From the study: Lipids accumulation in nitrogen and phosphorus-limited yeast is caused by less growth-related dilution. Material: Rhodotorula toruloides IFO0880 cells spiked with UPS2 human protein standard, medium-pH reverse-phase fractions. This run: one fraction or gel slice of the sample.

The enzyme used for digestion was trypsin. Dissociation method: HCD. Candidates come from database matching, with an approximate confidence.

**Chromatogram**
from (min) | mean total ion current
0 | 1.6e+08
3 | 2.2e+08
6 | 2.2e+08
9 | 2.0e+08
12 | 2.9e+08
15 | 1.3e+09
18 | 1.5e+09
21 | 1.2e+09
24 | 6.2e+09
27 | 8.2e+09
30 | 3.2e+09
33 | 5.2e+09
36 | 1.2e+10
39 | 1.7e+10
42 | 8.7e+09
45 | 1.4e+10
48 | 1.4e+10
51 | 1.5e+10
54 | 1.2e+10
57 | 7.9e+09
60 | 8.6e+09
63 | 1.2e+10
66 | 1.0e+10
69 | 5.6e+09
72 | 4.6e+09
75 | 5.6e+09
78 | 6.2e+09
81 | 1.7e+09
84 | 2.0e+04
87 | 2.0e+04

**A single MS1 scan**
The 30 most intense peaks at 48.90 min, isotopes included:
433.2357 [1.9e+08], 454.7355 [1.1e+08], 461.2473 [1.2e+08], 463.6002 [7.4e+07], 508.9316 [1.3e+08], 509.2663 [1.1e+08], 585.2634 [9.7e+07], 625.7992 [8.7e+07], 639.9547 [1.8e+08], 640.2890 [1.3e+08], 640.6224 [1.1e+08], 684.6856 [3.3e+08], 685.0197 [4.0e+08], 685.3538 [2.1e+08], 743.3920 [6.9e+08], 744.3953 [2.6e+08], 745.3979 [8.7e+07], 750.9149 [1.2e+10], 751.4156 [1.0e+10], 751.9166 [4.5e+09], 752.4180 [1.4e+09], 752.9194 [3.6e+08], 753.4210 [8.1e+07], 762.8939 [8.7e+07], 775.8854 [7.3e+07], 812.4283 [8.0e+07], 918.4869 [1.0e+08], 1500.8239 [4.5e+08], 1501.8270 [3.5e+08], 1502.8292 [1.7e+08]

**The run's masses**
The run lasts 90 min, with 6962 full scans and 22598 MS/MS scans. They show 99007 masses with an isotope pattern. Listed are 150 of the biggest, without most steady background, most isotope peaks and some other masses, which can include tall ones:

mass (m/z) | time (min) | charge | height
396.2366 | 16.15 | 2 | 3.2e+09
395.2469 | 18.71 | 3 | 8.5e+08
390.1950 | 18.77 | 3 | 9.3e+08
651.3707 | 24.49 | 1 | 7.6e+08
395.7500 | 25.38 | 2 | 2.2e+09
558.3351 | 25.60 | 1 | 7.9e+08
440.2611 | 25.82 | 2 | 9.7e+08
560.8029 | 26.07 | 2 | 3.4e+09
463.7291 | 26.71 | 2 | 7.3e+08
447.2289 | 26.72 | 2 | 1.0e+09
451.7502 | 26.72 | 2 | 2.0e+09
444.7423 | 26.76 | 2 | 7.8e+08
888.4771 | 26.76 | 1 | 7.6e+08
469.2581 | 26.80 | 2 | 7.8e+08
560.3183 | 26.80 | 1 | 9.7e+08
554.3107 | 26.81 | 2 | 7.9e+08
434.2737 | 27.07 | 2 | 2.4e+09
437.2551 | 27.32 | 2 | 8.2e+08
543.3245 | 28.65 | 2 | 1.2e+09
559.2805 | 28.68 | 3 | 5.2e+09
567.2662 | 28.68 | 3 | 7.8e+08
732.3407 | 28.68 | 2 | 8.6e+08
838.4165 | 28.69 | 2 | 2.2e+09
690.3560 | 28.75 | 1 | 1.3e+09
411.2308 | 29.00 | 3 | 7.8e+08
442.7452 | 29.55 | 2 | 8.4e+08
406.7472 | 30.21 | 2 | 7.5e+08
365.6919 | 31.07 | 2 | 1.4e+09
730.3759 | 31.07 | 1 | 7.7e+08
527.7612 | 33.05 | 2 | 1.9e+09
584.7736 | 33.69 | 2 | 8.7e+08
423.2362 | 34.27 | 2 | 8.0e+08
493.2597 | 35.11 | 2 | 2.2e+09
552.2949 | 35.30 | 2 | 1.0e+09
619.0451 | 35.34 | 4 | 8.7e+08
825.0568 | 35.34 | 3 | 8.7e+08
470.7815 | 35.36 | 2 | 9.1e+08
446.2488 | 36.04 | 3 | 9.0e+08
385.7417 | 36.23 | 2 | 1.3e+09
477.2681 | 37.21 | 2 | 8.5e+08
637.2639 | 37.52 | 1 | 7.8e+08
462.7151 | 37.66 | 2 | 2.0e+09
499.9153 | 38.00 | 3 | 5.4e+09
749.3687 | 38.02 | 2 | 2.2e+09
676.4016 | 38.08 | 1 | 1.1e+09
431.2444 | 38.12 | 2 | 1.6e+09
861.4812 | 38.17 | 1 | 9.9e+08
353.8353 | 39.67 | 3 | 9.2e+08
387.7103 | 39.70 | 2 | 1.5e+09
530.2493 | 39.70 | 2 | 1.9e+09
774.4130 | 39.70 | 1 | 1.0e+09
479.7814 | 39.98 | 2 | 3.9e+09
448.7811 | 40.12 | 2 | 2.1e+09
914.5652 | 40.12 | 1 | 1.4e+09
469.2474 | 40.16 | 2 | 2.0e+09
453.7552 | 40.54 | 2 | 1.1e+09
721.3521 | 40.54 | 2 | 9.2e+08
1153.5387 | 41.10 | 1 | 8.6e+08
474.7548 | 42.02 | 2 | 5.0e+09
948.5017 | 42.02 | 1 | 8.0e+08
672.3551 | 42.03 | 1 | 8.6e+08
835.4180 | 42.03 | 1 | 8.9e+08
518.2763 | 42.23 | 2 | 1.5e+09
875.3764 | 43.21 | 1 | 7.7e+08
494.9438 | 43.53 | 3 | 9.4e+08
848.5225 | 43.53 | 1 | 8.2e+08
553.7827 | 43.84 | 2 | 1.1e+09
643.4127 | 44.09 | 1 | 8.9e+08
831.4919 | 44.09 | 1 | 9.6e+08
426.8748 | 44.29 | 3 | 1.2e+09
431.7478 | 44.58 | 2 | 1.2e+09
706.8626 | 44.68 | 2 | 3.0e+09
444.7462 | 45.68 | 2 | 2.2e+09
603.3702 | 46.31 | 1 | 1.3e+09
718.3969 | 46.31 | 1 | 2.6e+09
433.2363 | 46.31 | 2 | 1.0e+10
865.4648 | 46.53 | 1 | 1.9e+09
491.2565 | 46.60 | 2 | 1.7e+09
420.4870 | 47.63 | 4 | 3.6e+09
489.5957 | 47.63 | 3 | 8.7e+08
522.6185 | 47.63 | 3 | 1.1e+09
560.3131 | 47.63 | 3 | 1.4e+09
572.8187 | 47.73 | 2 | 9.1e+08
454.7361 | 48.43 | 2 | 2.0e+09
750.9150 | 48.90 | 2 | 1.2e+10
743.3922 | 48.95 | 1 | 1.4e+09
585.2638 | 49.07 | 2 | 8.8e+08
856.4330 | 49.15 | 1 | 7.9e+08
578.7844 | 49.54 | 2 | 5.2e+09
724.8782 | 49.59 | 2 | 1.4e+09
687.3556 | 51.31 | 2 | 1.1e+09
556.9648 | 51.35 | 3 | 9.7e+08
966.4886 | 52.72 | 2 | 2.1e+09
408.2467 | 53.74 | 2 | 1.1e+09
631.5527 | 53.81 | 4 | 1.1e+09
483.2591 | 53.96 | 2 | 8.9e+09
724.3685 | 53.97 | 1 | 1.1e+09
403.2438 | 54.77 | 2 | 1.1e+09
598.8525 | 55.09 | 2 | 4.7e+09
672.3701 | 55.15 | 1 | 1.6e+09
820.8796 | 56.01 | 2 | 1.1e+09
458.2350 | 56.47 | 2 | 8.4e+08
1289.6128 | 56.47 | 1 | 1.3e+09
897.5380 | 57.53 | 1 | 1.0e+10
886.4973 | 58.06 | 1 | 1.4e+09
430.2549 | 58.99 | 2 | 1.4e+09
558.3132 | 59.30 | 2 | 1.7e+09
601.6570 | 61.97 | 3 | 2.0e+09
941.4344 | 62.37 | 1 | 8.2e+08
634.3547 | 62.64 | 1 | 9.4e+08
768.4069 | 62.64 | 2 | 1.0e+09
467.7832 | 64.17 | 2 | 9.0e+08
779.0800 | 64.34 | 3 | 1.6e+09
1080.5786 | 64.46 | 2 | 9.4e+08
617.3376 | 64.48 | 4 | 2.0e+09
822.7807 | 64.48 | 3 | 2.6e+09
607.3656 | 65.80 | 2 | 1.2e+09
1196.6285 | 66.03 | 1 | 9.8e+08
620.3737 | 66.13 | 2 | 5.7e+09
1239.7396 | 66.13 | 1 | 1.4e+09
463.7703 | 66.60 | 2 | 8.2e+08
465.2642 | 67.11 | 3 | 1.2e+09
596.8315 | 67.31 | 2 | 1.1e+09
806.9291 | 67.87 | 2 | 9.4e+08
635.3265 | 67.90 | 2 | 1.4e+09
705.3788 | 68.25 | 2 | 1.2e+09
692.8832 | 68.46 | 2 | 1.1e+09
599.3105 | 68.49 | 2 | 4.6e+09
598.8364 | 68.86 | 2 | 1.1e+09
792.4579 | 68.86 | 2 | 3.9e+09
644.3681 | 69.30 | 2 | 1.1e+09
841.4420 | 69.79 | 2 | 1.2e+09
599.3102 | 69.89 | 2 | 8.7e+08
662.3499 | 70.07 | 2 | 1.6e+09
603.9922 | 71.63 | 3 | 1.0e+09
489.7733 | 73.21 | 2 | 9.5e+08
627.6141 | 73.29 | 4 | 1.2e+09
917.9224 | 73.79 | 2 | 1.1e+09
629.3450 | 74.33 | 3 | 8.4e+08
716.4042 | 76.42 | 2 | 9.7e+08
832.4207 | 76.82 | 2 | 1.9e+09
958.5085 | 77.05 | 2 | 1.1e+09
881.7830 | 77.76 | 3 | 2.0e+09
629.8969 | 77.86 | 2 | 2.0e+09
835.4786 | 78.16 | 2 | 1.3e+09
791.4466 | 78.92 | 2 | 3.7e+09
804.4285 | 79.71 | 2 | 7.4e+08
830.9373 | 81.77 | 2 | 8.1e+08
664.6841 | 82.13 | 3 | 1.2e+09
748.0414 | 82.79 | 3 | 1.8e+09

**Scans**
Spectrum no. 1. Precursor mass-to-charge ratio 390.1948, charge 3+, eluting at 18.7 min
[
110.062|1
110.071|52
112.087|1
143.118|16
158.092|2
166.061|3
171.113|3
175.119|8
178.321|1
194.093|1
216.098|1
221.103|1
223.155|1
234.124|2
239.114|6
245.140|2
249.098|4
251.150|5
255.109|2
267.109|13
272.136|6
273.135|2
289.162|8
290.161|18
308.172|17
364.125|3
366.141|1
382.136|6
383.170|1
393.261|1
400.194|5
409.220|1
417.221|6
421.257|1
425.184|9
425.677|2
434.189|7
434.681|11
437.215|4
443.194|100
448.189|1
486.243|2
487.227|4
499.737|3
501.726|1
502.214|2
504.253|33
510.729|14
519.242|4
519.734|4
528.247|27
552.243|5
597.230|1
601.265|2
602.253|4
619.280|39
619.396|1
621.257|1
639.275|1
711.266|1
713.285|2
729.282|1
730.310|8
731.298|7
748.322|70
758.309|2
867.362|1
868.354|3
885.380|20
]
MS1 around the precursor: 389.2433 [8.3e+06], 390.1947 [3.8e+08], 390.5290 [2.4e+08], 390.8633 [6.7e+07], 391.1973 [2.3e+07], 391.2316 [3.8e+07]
Best match: LGIHEDSQNR, 0.99
Marked peaks: 175.119 y1; 289.162 y2; 417.221 y3; 504.253 y4; 619.280 y5; 748.322 y6; 885.380 y7; 443.194 y7 2+; 499.737 y8 2+; 528.247 y9 2+; 171.113 b2; 421.257 b4; 158.092 y1-NH3; 272.136 y2-NH3; 400.194 y3-NH3; 486.243 y4-H2O; 487.227 y4-NH3; 601.265 y5-H2O; 602.253 y5-NH3; 730.310 y6-H2O; 731.298 y6-NH3; 868.354 y7-NH3; 434.189 y7-H2O 2+; 434.681 y7-NH3 2+; 519.242 y9-H2O 2+; 519.734 y9-NH3 2+; 143.118 a2; 393.261 a4; 216.098 internal SQ; 223.155 internal IH-CO; 239.114 internal HE-CO; 249.098 internal HE-H2O; 251.150 internal IH; 267.109 internal HE; 308.172 internal GIH; 364.125 internal HED-H2O; 382.136 internal HED; 437.215 internal GIHE; 110.071 imm(H); 112.087 imm(R-NH3)

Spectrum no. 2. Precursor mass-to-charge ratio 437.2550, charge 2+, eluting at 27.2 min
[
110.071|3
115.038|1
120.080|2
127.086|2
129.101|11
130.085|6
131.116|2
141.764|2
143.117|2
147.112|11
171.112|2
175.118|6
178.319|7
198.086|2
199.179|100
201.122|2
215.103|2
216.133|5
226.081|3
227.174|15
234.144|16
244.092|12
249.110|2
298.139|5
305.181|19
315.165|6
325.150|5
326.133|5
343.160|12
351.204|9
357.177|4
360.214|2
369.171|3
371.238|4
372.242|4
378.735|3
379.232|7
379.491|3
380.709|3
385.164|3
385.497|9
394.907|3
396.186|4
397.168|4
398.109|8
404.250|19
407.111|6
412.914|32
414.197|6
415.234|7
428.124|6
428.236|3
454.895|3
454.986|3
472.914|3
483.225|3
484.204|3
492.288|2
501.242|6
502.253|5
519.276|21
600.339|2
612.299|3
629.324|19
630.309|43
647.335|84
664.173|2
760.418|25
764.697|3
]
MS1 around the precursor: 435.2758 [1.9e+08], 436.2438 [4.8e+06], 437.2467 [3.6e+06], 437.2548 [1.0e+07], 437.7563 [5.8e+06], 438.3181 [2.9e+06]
Best match: LIQDVASK, 0.99
Marked peaks: 147.112 y1; 234.144 y2; 305.181 y3; 404.250 y4; 519.276 y5; 647.335 y6; 760.418 y7; 380.709 y7 2+; 227.174 b2; 129.101 y1-H2O; 130.085 y1-NH3; 216.133 y2-H2O; 502.253 y5-NH3; 629.324 y6-H2O; 630.309 y6-NH3; 315.165 y6-H2O 2+; 199.179 a2; 143.117 internal VA-CO; 171.112 internal VA; 215.103 internal DV; 244.092 internal QD; 343.160 internal QDV; 357.177 internal IQD; 414.197 internal QDVA

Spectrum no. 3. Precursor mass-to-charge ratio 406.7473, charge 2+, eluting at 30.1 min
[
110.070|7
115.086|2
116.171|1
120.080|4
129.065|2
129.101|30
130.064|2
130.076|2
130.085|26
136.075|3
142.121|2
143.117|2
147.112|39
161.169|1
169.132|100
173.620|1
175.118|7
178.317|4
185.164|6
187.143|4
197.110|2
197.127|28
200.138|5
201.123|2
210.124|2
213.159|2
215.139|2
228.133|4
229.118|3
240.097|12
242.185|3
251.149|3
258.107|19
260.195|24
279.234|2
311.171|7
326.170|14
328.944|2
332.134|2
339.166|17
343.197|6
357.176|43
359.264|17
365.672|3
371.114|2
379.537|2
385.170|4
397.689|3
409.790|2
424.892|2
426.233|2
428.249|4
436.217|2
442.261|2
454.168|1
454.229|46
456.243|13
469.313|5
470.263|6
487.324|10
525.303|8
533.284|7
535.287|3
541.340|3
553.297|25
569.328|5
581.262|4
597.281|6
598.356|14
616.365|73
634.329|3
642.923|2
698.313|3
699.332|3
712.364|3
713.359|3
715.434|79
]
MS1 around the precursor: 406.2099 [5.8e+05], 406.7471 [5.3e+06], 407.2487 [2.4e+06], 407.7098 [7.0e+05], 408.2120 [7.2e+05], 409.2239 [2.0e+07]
Best match: PVEQVLK, 0.99
Marked peaks: 147.112 y1; 260.195 y2; 359.264 y3; 487.324 y4; 616.365 y5; 715.434 y6; 197.127 b2; 326.170 b3; 454.229 b4; 553.297 b5; 129.101 y1-H2O; 130.085 y1-NH3; 242.185 y2-H2O; 469.313 y4-H2O; 598.356 y5-H2O; 436.217 b4-H2O; 535.287 b5-H2O; 169.132 a2; 426.233 a4; 525.303 a5; 185.164 internal VL-CO; 200.138 internal QV-CO; 201.123 internal VE-CO; 213.159 internal VL; 228.133 internal QV; 229.118 internal VE; 240.097 internal EQ-H2O; 258.107 internal EQ; 339.166 internal VEQ-H2O; 357.176 internal VEQ; 456.243 internal VEQV; 470.263 internal EQVL

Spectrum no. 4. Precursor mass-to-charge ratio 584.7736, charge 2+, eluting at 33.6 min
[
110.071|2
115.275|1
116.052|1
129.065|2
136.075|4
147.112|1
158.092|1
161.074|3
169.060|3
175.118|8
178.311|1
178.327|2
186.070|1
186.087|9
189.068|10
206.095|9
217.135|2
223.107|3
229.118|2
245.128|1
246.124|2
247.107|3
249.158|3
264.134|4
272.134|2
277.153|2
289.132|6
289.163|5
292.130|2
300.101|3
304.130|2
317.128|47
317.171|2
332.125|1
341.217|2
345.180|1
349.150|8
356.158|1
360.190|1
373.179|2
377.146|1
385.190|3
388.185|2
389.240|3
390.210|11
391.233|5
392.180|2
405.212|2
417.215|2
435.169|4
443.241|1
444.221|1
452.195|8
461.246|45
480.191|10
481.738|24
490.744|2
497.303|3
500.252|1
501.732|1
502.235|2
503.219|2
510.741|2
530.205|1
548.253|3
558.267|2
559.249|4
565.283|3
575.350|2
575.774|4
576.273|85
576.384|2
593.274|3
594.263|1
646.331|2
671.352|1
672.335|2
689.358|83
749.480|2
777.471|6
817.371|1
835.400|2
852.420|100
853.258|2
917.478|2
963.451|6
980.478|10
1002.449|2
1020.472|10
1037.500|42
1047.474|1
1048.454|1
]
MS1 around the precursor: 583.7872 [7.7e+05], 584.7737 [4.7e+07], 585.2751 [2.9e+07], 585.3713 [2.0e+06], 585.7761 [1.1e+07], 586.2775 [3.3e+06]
Best match: MGQYLDATNR, 0.99
Marked peaks: 175.118 y1; 289.163 y2; 390.210 y3; 461.246 y4; 576.273 y5; 689.358 y6; 345.180 y6 2+; 852.420 y7; 980.478 y8; 490.744 y8 2+; 1037.500 y9; 189.068 b2; 317.128 b3; 480.191 b4; 593.274 b5; 158.092 y1-NH3; 272.134 y2-NH3; 373.179 y3-NH3; 444.221 y4-NH3; 558.267 y5-H2O; 559.249 y5-NH3; 671.352 y6-H2O; 672.335 y6-NH3; 835.400 y7-NH3; 963.451 y8-NH3; 481.738 y8-H2O 2+; 1020.472 y9-NH3; 510.741 y9-NH3 2+; 300.101 b3-NH3; 161.074 a2; 289.132 a3; 452.195 a4; 565.283 a5; 575.774 parent-H2O 2+; 186.087 internal GQ; 229.118 internal LD; 249.158 internal YL-CO; 264.134 internal QY-CO; 277.153 internal YL; 292.130 internal QY; 349.150 internal GQY; 392.180 internal YLD; 405.212 internal QYL; 136.075 imm(Y)

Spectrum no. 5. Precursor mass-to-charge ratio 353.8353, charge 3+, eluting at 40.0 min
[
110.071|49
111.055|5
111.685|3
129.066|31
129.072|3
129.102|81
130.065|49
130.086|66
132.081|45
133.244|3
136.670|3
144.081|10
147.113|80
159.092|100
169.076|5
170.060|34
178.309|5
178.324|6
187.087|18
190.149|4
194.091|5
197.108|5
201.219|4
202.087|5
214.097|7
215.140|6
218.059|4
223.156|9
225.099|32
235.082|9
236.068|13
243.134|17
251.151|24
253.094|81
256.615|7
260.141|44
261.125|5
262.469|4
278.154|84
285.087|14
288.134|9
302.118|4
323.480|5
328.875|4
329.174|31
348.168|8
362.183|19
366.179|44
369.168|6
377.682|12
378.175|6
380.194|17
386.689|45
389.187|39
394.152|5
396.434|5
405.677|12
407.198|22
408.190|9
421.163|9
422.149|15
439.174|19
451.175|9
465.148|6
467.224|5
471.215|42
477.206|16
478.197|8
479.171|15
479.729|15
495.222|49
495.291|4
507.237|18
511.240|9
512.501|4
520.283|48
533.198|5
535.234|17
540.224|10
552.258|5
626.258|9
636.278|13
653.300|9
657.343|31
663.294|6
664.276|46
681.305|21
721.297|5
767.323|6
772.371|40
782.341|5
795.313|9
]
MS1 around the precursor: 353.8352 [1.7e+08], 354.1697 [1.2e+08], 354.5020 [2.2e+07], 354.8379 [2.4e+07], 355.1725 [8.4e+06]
Best match: TWDHLEMK, 0.99
Marked peaks: 147.113 y1; 278.154 y2; 407.198 y3; 520.283 y4; 657.343 y5; 329.174 y5 2+; 772.371 y6; 386.689 y6 2+; 479.729 y7 2+; 288.134 b2; 540.224 b4; 653.300 b5; 129.102 y1-H2O; 130.086 y1-NH3; 261.125 y2-NH3; 389.187 y3-H2O; 377.682 y6-H2O 2+; 378.175 y6-NH3 2+; 471.215 y7-NH3 2+; 260.141 a2; 215.140 internal LE-CO; 223.156 internal HL-CO; 225.099 internal DH-CO; 243.134 internal LE; 251.151 internal HL; 253.094 internal DH; 302.118 internal WD; 362.183 internal HLE-H2O; 366.179 internal DHL; 380.194 internal HLE; 439.174 internal WDH; 495.222 internal DHLE; 511.240 internal HLEM; 552.258 internal WDHL; 110.071 imm(H); 159.092 imm(W)

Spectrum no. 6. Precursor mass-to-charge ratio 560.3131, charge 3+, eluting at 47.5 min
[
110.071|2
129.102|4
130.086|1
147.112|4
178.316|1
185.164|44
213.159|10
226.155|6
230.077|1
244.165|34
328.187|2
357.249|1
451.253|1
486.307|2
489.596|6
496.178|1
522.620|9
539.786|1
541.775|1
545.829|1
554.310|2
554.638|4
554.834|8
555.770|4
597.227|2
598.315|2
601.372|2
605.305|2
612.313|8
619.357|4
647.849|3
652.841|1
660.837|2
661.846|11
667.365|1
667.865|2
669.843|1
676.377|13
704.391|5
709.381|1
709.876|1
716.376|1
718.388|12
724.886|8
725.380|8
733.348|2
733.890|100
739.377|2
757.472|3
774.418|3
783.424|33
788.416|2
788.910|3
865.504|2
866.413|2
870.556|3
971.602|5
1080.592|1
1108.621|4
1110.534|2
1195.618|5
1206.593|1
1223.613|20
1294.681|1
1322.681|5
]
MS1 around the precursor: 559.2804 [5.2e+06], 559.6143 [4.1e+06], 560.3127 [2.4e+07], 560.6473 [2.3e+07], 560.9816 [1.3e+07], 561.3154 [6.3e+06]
Best match: LVDNEHTIRPFIPK, 0.99
Marked peaks: 147.112 y1; 244.165 y2; 357.249 y3; 601.372 y5; 757.472 y6; 870.556 y7; 971.602 y8; 486.307 y8 2+; 554.834 y9 2+; 619.357 y10 2+; 676.377 y11 2+; 451.253 y11 3+; 733.890 y12 2+; 489.596 y12 3+; 783.424 y13 2+; 522.620 y13 3+; 213.159 b2; 328.187 b3; 539.786 b9 2+; 1322.681 b11; 661.846 b11 2+; 718.388 b12 2+; 129.102 y1-H2O; 130.086 y1-NH3; 226.155 y2-H2O; 545.829 y9-H2O 2+; 667.365 y11-H2O 2+; 667.865 y11-NH3 2+; 724.886 y12-H2O 2+; 725.380 y12-NH3 2+; 774.418 y13-H2O 2+; 652.841 b11-H2O 2+; 709.381 b12-H2O 2+; 709.876 b12-NH3 2+; 185.164 a2; 1294.681 a11; 554.310 parent-H2O 3+; 554.638 parent-NH3 3+; 230.077 internal DN; 496.178 internal DNEH; 110.071 imm(H)

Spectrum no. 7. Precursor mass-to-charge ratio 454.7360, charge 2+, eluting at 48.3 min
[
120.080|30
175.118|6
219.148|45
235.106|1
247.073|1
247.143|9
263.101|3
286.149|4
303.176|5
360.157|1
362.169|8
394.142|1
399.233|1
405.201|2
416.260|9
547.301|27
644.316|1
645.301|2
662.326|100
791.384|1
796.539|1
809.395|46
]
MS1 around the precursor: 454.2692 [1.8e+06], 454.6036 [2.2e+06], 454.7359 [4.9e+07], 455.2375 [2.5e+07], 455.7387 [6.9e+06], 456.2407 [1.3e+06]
Best match: VFDMIQR, 0.99
Marked peaks: 175.118 y1; 303.176 y2; 416.260 y3; 547.301 y4; 662.326 y5; 809.395 y6; 405.201 y6 2+; 247.143 b2; 362.169 b3; 286.149 y2-NH3; 399.233 y3-NH3; 644.316 y5-H2O; 645.301 y5-NH3; 791.384 y6-H2O; 219.148 a2; 235.106 internal FD-CO; 247.073 internal DM; 263.101 internal FD; 360.157 internal DMI; 394.142 internal FDM; 120.080 imm(F)

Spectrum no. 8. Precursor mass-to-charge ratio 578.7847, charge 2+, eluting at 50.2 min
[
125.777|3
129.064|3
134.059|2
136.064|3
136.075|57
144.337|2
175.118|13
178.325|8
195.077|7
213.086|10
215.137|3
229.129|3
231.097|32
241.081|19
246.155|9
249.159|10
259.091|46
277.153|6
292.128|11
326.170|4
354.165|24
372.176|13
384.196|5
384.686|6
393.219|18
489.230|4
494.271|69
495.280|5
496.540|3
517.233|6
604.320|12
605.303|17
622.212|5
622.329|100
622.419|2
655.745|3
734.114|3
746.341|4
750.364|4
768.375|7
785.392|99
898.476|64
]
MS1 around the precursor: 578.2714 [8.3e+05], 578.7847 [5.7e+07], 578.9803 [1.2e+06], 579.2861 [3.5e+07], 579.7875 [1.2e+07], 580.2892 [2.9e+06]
Best match: EELYQTFAR, 0.99
Marked peaks: 175.118 y1; 246.155 y2; 393.219 y3; 494.271 y4; 622.329 y5; 785.392 y6; 898.476 y7; 259.091 b2; 372.176 b3; 229.129 y2-NH3; 604.320 y5-H2O; 605.303 y5-NH3; 384.196 y6-H2O 2+; 384.686 y6-NH3 2+; 241.081 b2-H2O; 354.165 b3-H2O; 517.233 b4-H2O; 231.097 a2; 249.159 internal LY-CO; 277.153 internal LY; 292.128 internal YQ; 136.075 imm(Y)

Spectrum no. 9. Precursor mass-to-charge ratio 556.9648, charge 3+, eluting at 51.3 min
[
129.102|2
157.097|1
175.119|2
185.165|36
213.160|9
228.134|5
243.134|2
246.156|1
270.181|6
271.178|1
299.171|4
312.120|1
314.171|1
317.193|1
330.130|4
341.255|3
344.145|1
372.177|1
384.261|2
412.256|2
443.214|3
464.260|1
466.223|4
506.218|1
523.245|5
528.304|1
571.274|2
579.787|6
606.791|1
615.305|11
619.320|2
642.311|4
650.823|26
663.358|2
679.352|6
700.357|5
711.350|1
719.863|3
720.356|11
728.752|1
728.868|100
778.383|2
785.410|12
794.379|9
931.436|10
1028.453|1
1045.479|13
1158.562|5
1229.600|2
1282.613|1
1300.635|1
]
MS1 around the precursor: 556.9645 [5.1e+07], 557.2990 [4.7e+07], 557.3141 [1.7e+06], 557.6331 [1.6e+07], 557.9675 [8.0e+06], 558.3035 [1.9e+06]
Best match: VIGVAALNHDSQFAAR, 0.99
Marked peaks: 175.119 y1; 246.156 y2; 317.193 y3; 464.260 y4; 679.352 y6; 794.379 y7; 931.436 y8; 466.223 y8 2+; 1045.479 y9; 523.245 y9 2+; 1158.562 y10; 579.787 y10 2+; 1229.600 y11; 615.305 y11 2+; 1300.635 y12; 650.823 y12 2+; 700.357 y13 2+; 728.868 y14 2+; 785.410 y15 2+; 213.160 b2; 270.181 b3; 1028.453 y9-NH3; 571.274 y10-NH3 2+; 606.791 y11-NH3 2+; 642.311 y12-NH3 2+; 719.863 y14-H2O 2+; 720.356 y14-NH3 2+; 185.165 a2; 129.102 internal GV-CO; 157.097 internal GV; 228.134 internal LN; 299.171 internal ALN

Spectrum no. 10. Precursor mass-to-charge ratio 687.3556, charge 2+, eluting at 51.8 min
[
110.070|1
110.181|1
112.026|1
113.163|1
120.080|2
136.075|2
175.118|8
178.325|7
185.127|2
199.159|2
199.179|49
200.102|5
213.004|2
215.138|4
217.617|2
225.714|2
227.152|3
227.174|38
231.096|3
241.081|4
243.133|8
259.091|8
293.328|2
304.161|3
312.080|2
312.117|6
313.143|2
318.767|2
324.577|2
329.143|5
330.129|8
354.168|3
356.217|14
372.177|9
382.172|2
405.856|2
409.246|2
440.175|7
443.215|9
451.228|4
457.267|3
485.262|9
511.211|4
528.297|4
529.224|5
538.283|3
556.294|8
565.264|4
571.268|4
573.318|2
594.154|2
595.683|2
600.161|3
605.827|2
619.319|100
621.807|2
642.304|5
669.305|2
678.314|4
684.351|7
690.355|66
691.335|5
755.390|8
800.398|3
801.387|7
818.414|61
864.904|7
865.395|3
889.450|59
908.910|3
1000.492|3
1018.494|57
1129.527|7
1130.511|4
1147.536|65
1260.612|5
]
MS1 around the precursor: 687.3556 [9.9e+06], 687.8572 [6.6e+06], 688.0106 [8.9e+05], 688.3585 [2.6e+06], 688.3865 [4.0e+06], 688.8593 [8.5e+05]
Best match: LLEEAQAPAFER, 0.99
Marked peaks: 175.118 y1; 304.161 y2; 451.228 y3; 619.319 y5; 690.355 y6; 818.414 y7; 889.450 y8; 1018.494 y9; 1147.536 y10; 1260.612 y11; 227.174 b2; 356.217 b3; 485.262 b4; 556.294 b5; 684.351 b6; 755.390 b7; 800.398 y7-H2O; 801.387 y7-NH3; 1000.492 y9-H2O; 1129.527 y10-H2O; 1130.511 y10-NH3; 565.264 y10-H2O 2+; 621.807 y11-H2O 2+; 538.283 b5-H2O; 199.179 a2; 457.267 a4; 528.297 a5; 200.102 internal AQ; 215.138 internal LE-CO; 231.096 internal EE-CO; 241.081 internal EE-H2O; 243.133 internal LE; 259.091 internal EE; 312.117 internal EEA-H2O; 329.143 internal EAQ; 330.129 internal EEA; 372.177 internal LEE; 443.215 internal LEEA; 120.080 imm(F)

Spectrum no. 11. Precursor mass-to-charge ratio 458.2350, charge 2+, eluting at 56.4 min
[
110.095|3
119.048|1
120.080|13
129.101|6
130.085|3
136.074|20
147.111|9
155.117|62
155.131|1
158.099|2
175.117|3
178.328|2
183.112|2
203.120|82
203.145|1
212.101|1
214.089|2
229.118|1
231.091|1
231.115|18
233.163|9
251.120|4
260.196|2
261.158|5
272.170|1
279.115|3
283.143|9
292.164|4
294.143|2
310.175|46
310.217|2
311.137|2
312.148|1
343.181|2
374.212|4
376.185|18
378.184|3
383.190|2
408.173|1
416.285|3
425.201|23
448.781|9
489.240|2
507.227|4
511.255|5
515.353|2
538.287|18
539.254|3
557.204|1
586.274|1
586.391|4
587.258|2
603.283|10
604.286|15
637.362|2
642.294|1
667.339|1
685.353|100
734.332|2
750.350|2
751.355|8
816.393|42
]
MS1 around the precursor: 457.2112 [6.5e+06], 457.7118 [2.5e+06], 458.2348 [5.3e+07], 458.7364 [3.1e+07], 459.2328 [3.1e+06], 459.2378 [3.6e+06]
Best match: VMFIDYK, 0.99
Marked peaks: 147.111 y1; 310.175 y2; 425.201 y3; 538.287 y4; 685.353 y5; 343.181 y5 2+; 816.393 y6; 231.115 b2; 378.184 b3; 129.101 y1-H2O; 130.085 y1-NH3; 292.164 y2-H2O; 408.173 y3-NH3; 667.339 y5-H2O; 203.120 a2; 229.118 internal ID; 233.163 internal FI-CO; 251.120 internal MF-CO; 261.158 internal FI; 279.115 internal MF; 376.185 internal FID; 507.227 internal MFID; 120.080 imm(F); 136.074 imm(Y)

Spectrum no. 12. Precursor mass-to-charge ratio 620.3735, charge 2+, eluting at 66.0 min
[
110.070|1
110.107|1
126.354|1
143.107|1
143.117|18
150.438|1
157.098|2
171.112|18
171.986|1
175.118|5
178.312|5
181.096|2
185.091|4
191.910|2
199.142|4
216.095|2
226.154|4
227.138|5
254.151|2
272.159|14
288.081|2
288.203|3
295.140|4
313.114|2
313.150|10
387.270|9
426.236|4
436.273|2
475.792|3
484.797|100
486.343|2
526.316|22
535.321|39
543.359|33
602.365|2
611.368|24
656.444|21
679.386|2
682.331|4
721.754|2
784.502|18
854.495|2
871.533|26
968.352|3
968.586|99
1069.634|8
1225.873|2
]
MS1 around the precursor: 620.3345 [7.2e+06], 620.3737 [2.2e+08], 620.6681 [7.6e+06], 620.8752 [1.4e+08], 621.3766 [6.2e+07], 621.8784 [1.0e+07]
Best match: GLTPSQIGVVLR, 0.99
Marked peaks: 175.118 y1; 288.203 y2; 387.270 y3; 486.343 y4; 543.359 y5; 656.444 y6; 784.502 y7; 871.533 y8; 436.273 y8 2+; 968.586 y9; 484.797 y9 2+; 1069.634 y10; 535.321 y10 2+; 171.112 b2; 272.159 b3; 475.792 y9-H2O 2+; 526.316 y10-H2O 2+; 254.151 b3-H2O; 143.117 a2; 611.368 parent-H2O 2+; 157.098 internal GV; 185.091 internal PS; 199.142 internal VV; 216.095 internal SQ; 295.140 internal PSQ-H2O; 313.150 internal PSQ; 426.236 internal PSQI

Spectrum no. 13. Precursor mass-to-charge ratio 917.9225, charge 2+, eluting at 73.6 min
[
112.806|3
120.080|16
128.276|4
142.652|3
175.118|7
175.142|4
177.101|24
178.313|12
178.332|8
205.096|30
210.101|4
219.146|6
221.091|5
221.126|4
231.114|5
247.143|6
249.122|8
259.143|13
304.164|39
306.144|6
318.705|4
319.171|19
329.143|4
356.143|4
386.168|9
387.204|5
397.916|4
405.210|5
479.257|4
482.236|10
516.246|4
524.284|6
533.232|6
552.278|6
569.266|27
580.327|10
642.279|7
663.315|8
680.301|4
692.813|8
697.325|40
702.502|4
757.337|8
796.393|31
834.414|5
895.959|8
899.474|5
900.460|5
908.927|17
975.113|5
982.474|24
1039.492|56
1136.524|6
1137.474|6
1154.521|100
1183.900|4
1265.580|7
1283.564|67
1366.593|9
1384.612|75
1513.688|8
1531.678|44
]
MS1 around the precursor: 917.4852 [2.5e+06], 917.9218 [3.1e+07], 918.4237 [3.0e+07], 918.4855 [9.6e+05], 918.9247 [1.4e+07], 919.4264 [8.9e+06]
Best match: GFVFTEN(deam)GWVQSYGSR, 0.99
Marked peaks: 175.118 y1; 319.171 y3; 482.236 y4; 569.266 y5; 697.325 y6; 796.393 y7; 982.474 y8; 1039.492 y9; 1154.521 y10; 1283.564 y11; 642.279 y11 2+; 1384.612 y12; 692.813 y12 2+; 1531.678 y13; 205.096 b2; 304.164 b3; 552.278 b5; 680.301 y6-NH3; 1366.593 y12-H2O; 757.337 y13-H2O 2+; 663.315 b6-H2O; 177.101 a2; 524.284 a5; 908.927 parent-H2O 2+; 219.146 internal FV-CO; 221.091 internal YG; 221.126 internal FT-CO; 231.114 internal FT-H2O; 247.143 internal FV; 249.122 internal FT; 120.080 imm(F)

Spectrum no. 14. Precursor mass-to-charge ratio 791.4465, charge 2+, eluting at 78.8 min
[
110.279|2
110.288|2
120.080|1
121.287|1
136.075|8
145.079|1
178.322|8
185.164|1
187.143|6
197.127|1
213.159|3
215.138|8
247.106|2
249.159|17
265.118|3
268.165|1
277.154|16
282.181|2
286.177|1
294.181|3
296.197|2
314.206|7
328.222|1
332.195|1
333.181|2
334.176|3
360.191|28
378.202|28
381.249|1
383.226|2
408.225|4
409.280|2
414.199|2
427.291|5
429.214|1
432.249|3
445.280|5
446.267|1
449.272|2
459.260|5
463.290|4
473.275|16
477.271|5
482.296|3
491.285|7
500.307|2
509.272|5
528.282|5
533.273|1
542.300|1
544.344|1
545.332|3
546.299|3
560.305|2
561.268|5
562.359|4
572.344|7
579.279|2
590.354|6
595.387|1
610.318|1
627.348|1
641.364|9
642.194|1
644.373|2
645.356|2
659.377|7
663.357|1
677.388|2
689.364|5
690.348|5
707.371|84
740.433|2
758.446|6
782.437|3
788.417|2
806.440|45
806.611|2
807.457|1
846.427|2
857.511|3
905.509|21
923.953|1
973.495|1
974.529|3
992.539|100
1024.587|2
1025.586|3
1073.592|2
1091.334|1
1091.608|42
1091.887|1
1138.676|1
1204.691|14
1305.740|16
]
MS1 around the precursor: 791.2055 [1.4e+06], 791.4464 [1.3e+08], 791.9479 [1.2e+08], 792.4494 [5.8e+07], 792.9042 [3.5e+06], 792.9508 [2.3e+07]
Best match: LYTLVSVVPTTNFK, 0.99
Marked peaks: 294.181 y2; 408.225 y3; 509.272 y4; 610.318 y5; 707.371 y6; 806.440 y7; 905.509 y8; 992.539 y9; 1091.608 y10; 1204.691 y11; 1305.740 y12; 277.154 b2; 378.202 b3; 491.285 b4; 590.354 b5; 677.388 b6; 689.364 y6-H2O; 690.348 y6-NH3; 974.529 y9-H2O; 1073.592 y10-H2O; 644.373 y12-H2O 2+; 360.191 b3-H2O; 473.275 b4-H2O; 572.344 b5-H2O; 659.377 b6-H2O; 758.446 b7-H2O; 857.511 b8-H2O; 249.159 a2; 463.290 a4; 562.359 a5; 782.437 parent-H2O 2+; 185.164 internal LV-CO; 187.143 internal TL-CO; 197.127 internal VP; 213.159 internal LV; 215.138 internal TL; 247.106 internal YT-H2O; 265.118 internal YT; 268.165 internal VSV-H2O; 286.177 internal VSV; 296.197 internal VVP; 314.206 internal TLV; 383.226 internal SVVP; 414.199 internal PTTN; 477.271 internal YTLV; 561.268 internal PTTNF; 120.080 imm(F); 136.075 imm(Y)

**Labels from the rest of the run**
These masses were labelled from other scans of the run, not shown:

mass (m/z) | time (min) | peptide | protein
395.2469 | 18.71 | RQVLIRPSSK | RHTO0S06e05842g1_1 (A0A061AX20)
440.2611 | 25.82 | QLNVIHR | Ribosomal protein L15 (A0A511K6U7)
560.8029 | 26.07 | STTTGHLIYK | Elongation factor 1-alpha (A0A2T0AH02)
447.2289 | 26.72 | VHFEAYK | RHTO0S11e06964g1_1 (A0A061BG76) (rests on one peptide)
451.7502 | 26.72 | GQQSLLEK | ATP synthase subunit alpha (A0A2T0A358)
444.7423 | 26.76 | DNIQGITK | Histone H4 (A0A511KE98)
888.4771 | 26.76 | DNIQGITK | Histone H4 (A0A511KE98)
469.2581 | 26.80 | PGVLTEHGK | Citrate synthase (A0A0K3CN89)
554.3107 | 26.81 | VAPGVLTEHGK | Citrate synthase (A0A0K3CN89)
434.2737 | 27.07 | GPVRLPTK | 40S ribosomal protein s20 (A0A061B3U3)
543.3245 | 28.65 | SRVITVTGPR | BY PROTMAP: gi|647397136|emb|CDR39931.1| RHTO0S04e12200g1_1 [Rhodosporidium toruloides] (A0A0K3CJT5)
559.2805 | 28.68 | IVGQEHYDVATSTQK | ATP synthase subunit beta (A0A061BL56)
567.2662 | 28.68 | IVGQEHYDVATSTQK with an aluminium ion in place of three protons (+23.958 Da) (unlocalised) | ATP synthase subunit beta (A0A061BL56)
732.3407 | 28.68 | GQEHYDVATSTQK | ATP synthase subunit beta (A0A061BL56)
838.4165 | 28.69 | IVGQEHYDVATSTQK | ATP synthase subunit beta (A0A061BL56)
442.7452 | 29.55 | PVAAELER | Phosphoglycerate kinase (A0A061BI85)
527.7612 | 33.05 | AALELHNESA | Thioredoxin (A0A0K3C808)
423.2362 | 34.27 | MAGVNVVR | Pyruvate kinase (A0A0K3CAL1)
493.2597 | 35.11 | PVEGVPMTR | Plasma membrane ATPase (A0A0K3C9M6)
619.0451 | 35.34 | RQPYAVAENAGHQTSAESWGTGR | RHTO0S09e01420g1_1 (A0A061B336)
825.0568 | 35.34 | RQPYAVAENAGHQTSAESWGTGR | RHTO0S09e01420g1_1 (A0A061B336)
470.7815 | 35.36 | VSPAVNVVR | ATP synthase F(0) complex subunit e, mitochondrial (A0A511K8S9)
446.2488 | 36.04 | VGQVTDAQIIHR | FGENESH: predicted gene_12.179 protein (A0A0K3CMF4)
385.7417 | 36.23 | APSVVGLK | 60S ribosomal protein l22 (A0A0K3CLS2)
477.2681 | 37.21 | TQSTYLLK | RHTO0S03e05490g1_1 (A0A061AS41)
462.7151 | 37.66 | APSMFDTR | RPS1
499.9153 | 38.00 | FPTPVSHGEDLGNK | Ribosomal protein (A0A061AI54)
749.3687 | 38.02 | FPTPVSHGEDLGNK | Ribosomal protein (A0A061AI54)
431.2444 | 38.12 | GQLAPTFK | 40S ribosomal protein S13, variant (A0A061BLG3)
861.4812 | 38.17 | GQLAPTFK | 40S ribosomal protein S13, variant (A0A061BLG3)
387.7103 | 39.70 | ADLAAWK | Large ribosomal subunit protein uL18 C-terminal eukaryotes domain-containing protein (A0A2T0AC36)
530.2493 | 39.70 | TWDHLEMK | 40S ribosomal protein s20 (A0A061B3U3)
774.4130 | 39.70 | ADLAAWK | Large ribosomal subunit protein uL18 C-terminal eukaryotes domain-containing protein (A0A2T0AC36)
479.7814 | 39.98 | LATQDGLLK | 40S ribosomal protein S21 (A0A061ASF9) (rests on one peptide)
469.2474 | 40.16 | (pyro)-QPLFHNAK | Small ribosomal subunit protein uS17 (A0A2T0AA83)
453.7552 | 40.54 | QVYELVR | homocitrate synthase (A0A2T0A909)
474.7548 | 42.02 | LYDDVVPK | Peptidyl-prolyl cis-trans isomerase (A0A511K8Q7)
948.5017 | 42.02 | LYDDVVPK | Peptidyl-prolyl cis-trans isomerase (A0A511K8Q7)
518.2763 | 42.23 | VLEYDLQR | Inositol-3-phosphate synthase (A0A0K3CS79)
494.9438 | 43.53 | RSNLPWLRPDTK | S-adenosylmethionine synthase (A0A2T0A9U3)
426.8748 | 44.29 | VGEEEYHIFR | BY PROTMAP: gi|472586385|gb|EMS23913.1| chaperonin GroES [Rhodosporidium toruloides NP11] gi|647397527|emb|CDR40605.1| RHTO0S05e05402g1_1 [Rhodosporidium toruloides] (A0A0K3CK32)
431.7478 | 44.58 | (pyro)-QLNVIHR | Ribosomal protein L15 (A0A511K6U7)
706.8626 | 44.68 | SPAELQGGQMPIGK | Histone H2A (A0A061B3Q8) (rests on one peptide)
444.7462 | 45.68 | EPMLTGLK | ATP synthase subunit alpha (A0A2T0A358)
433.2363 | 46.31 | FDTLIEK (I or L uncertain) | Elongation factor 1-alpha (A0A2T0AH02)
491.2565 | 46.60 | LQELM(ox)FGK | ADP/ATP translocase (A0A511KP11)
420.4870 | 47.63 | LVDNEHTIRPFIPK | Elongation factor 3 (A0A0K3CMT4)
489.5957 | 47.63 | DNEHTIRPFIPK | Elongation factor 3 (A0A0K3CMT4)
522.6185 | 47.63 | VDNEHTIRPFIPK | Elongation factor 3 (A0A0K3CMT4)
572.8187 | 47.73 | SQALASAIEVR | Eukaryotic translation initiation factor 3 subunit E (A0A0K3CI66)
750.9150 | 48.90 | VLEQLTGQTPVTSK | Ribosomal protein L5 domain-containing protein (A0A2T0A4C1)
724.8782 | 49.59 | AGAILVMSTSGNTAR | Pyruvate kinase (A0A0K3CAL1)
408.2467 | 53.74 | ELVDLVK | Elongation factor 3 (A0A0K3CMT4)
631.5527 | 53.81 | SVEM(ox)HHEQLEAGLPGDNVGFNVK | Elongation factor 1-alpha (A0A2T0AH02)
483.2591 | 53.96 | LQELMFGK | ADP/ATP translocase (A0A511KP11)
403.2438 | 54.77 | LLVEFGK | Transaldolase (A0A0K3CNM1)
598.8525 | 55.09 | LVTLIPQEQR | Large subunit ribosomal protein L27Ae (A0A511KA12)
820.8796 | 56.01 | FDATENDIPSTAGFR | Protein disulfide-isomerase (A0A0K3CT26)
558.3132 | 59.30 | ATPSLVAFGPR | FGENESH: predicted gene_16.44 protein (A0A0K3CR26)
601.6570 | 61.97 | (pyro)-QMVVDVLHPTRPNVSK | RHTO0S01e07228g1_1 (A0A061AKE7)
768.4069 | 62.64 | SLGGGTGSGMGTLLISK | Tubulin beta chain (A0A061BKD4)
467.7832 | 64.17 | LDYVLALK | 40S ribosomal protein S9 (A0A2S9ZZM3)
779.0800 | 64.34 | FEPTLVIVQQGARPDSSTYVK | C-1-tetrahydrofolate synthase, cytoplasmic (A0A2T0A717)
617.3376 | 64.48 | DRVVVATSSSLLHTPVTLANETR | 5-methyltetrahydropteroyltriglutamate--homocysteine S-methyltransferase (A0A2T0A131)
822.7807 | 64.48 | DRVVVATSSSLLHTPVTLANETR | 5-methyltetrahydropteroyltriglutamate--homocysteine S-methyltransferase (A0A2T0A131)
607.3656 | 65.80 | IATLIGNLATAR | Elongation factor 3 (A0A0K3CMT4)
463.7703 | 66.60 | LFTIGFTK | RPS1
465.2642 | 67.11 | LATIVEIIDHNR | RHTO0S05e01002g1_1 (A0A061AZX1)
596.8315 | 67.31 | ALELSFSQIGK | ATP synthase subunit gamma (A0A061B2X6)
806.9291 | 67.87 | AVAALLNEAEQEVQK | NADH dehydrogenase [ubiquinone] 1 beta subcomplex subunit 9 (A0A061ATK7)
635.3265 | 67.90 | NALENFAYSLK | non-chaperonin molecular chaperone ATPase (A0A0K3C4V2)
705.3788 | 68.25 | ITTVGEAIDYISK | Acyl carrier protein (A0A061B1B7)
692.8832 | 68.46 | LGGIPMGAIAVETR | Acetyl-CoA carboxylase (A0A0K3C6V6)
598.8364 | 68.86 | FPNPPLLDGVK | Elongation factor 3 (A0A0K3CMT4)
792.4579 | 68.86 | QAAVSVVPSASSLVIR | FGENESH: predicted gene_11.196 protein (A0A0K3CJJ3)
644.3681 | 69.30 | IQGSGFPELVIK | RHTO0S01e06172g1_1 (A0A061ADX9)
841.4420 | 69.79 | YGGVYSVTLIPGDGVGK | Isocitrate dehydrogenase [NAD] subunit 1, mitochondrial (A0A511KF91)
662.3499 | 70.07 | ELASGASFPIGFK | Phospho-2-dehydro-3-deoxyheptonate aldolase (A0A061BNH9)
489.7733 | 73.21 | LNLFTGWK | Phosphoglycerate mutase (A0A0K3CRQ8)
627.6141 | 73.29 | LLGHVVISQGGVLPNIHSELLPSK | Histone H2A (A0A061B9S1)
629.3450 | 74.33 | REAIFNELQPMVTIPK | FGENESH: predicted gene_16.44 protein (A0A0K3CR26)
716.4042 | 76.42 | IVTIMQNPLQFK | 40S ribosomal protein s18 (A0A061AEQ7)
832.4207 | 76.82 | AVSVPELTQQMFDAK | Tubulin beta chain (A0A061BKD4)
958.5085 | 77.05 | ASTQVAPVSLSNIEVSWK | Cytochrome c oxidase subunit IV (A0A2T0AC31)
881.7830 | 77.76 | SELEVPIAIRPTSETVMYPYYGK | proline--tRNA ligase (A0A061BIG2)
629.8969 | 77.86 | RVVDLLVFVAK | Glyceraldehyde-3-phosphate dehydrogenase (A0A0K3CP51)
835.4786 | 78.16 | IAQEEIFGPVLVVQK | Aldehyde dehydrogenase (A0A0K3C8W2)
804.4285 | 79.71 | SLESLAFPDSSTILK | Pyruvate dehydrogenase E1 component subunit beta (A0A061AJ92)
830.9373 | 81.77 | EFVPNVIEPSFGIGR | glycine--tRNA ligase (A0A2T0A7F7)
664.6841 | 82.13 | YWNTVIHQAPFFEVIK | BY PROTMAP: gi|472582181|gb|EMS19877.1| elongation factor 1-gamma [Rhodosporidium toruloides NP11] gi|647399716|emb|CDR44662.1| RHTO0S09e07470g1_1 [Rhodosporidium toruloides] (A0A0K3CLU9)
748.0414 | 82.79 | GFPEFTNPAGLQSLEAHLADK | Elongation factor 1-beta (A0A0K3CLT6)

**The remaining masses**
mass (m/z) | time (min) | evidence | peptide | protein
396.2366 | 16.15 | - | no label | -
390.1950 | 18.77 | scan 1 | LGIHEDSQNR | Hsp90 protein-domain containing protein (A0A2S9ZWY4)
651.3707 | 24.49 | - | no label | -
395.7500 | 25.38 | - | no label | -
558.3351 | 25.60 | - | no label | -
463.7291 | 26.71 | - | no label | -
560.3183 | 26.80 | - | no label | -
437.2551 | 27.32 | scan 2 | LIQDVASK | BY PROTMAP: gi|472586386|gb|EMS23914.1| protein of chaperonin Cpn60 family [Rhodosporidium toruloides NP11] gi|647397526|emb|CDR40603.1| RHTO0S05e05380g1_1 [Rhodosporidium toruloides] (A0A0K3CM67)
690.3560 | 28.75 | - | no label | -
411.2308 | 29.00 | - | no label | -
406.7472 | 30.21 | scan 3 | PVEQVLK | non-chaperonin molecular chaperone ATPase (A0A0K3C4V2)
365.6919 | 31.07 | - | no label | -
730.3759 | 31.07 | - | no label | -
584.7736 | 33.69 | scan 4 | MGQYLDATNR | Aconitate hydratase, mitochondrial (A0A2S9ZW40)
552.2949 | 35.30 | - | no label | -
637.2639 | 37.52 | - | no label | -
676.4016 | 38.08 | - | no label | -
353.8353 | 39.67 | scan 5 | TWDHLEMK | 40S ribosomal protein s20 (A0A061B3U3)
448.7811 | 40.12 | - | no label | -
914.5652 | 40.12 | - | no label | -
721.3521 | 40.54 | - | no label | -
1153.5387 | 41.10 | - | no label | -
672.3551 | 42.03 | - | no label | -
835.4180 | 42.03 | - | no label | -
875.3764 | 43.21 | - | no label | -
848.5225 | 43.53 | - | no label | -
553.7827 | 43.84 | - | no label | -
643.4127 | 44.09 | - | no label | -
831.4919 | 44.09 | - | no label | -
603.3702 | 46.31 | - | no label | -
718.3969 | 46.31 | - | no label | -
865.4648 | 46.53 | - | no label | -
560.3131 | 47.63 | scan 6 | LVDNEHTIRPFIPK | Elongation factor 3 (A0A0K3CMT4)
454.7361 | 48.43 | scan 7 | VFDMIQR | ATP-dependent RNA helicase eIF4A (A0A0K3CGW5)
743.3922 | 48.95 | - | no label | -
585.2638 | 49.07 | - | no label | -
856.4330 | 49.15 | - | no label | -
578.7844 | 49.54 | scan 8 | EELYQTFAR | Elongation factor 2 (A0A2T0AAN7)
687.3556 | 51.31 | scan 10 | LLEEAQAPAFER | Nuclear segregation protein Bfr1 (A0A0K3CM39)
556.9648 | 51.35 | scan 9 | VIGVAALNHDSQFAAR | Citrate synthase (A0A0K3CN89)
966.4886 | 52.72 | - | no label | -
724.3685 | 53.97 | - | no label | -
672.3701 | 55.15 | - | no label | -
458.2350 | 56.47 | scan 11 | VMFIDYK | Pyruvate kinase (A0A0K3CAL1)
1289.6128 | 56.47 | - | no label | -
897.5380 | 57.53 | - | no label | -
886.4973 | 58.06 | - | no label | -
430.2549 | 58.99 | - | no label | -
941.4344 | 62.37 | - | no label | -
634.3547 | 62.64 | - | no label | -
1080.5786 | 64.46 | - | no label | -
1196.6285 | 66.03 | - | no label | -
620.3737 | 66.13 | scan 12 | GLTPSQIGVVLR | 40S ribosomal protein S13, variant (A0A061BLG3)
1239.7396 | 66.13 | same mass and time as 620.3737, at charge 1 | GLTPSQIGVVLR | 40S ribosomal protein S13, variant (A0A061BLG3)
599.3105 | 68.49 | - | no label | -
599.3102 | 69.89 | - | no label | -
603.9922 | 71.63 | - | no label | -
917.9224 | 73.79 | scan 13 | GFVFTEN(deam)GWVQSYGSR | 5-methyltetrahydropteroyltriglutamate--homocysteine S-methyltransferase (A0A2T0A131)
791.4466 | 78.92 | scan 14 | LYTLVSVVPTTNFK | BY PROTMAP: gi|472586916|gb|EMS24415.1| large subunit ribosomal protein L31e [Rhodosporidium toruloides NP11] gi|647394905|emb|CDR36140.1| RHTO0S01e15148g1_1 [Rhodosporidium toruloides] (A0A0K3C8A6)

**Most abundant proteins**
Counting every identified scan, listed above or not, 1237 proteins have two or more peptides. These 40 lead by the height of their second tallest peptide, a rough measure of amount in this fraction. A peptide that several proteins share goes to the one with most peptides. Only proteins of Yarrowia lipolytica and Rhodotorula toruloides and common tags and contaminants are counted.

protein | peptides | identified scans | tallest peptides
Elongation factor 1-alpha (AAT19DRAFT_12693, A0A2T0AH02) | 26 | 138 | 1.0e+10 7.3e+09 3.4e+09
ADP/ATP translocase (Rt10032_c19g6129, A0A511KP11) | 11 | 60 | 8.9e+09 6.8e+09 6.0e+08
ATP synthase subunit alpha (AAT19DRAFT_16359, A0A2T0A358) | 15 | 42 | 2.2e+09 2.0e+09 1.0e+09
40S ribosomal protein s20 (FGENESH: predicted gene_11.321, A0A061B3U3) | 5 | 34 | 2.4e+09 1.9e+09 4.3e+08
40S ribosomal protein S13, variant (AAT19DRAFT_11141, A0A061BLG3) | 8 | 18 | 5.7e+09 1.6e+09 2.3e+08
non-chaperonin molecular chaperone ATPase (FGENESH: predicted gene_1.540, A0A0K3C4V2) | 6 | 16 | 1.7e+09 1.4e+09 7.5e+08
Elongation factor 3 (FGENESH: predicted gene_12.28, A0A0K3CMT4) | 27 | 72 | 3.6e+09 1.2e+09 1.1e+09
Hsp90 protein-domain containing protein (AAT19DRAFT_11492, A0A2S9ZWY4) | 17 | 53 | 4.9e+09 1.2e+09 9.3e+08
5-methyltetrahydropteroyltriglutamate--homocysteine S-methyltransferase (AAT19DRAFT_9825, A0A2T0A131) | 34 | 86 | 2.6e+09 1.1e+09 1.2e+08
Tubulin beta chain (RHTO0S_14e04038g, A0A061BKD4) | 10 | 25 | 1.9e+09 1.0e+09 7.3e+07
40S ribosomal protein s5 (Rt10032_c05g2268, A0A511KD00) | 6 | 16 | 1.7e+09 1.0e+09 9.6e+07
40S ribosomal protein S9 (AAT19DRAFT_10737, A0A2S9ZZM3) | 4 | 9 | 2.3e+09 9.0e+08 1.8e+08
ATP synthase subunit beta (RHTO0S_15e02234g, A0A061BL56) | 24 | 115 | 5.2e+09 8.6e+08 4.0e+08
Pyruvate kinase (FGENESH: predicted gene_3.225, A0A0K3CAL1) | 9 | 27 | 1.4e+09 8.4e+08 8.0e+08
S-adenosylmethionine synthase (AAT19DRAFT_13771, A0A2T0A9U3) | 15 | 25 | 9.4e+08 8.4e+08 1.3e+08
FGENESH: predicted gene_16.44 protein (FGENESH: predicted gene_16.44, A0A0K3CR26) | 9 | 21 | 1.7e+09 8.4e+08 6.5e+08
Small ribosomal subunit protein eS1 (RPS1, A0A2T0A0D2) | 5 | 10 | 2.0e+09 8.2e+08 2.4e+08
Citrate synthase (FGENESH: predicted gene_15.241, A0A0K3CN89) | 18 | 41 | 9.7e+08 7.9e+08 7.8e+08
RHTO0S06e05842g1_1 (FGENESH: predicted gene_3.416, A0A061AX20) | 3 | 32 | 8.5e+08 7.3e+08 2.5e+07
C-1-tetrahydrofolate synthase, cytoplasmic (AAT19DRAFT_15366, A0A2T0A717) | 17 | 42 | 1.6e+09 6.3e+08 5.7e+08
Elongation factor 2 (AAT19DRAFT_14093, A0A2T0AAN7) | 16 | 39 | 5.2e+09 6.2e+08 1.7e+08
BY PROTMAP: gi|472586385|gb|EMS23913.1| chaperonin GroES [Rhodosporidium toruloides NP11] gi|647397527|emb|CDR40605.1| RHTO0S05e05402g1_1 [Rhodosporidium toruloides] (FGENESH: predicted gene_12.80, A0A0K3CK32) | 4 | 10 | 1.2e+09 5.9e+08 7.4e+07
phosphoglucomutase (alpha-D-glucose-1,6-bisphosphate-dependent) (FGENESH: predicted gene_11.240, A0A0K3CLR6) | 5 | 9 | 6.9e+08 5.9e+08 5.9e+07
Pyruvate dehydrogenase E1 component subunit beta (RHTO0S_02e11936g, A0A061AJ92) | 4 | 7 | 7.4e+08 5.2e+08 1.7e+07
Pyruvate carboxylase (FGENESH: predicted gene_9.320, A0A0K3CJJ9) | 12 | 30 | 6.6e+08 5.1e+08 4.8e+08
Elongation factor Tu (FGENESH: predicted gene_8.421, A0A0K3CJK3) | 13 | 22 | 6.4e+08 5.1e+08 6.3e+07
BY PROTMAP: gi|472583907|gb|EMS21523.1| DnaJ family protein [Rhodosporidium toruloides NP11] gi|647400456|emb|CDR45934.1| RHTO0S11e06458g1_1 [Rhodosporidium toruloides] (FGENESH: predicted gene_16.93, A0A0K3CV79) | 3 | 4 | 6.8e+08 4.9e+08 2.8e+08
ATP synthase subunit gamma (AAT19DRAFT_11958, A0A061B2X6) | 4 | 6 | 1.1e+09 4.8e+08 7.4e+06
non-chaperonin molecular chaperone ATPase (FGENESH: predicted gene_9.267, A0A0K3CKS4) | 19 | 53 | 9.4e+09 4.5e+08 4.1e+08
Aconitate hydratase, mitochondrial (AAT19DRAFT_11624, A0A2S9ZW40) | 5 | 10 | 8.7e+08 4.3e+08 5.8e+07
Trypsin (P00761, Sus scrofa), a common contaminant | 7 | 52 | 3.9e+09 4.2e+08 1.0e+08
Ammonium-dependent carbamoyl phosphate synthetase (AAT19DRAFT_16681, A0A2T0A411) | 16 | 30 | 7.2e+08 4.1e+08 1.3e+08
3-hydroxyisobutyryl-CoA hydrolase (FGENESH: predicted gene_7.106, A0A0K3CH59) | 5 | 11 | 4.8e+08 4.1e+08 3.1e+08
Ribosomal protein (AAT19DRAFT_16003, A0A061AI54) | 9 | 29 | 5.4e+09 3.9e+08 3.1e+08
Succinate dehydrogenase [ubiquinone] flavoprotein subunit, mitochondrial (AAT19DRAFT_16281, A0A2T0A2W7) | 9 | 17 | 3.9e+08 3.6e+08 2.1e+08
RHTO0S05e01002g1_1 (AAT19DRAFT_15054, A0A061AZX1) | 9 | 29 | 1.2e+09 3.5e+08 3.0e+08
Acetolactate synthase (FGENESH: predicted gene_7.528, A0A0K3CI38) | 8 | 23 | 5.4e+08 3.4e+08 2.4e+07
Saccharopine dehydrogenase [NADP(+), L-glutamate-forming] (AAT19DRAFT_16833, A0A2T0A4G7) | 8 | 25 | 1.6e+09 3.3e+08 2.6e+07
phosphopyruvate hydratase (AAT19DRAFT_9037, A0A2T0AIZ8) | 12 | 32 | 4.9e+08 3.2e+08 1.4e+08
Ubiquitin-activating enzyme E1 1 (FGENESH: predicted gene_2.686, A0A0K3CEN8) | 6 | 13 | 6.6e+08 3.1e+08 2.0e+08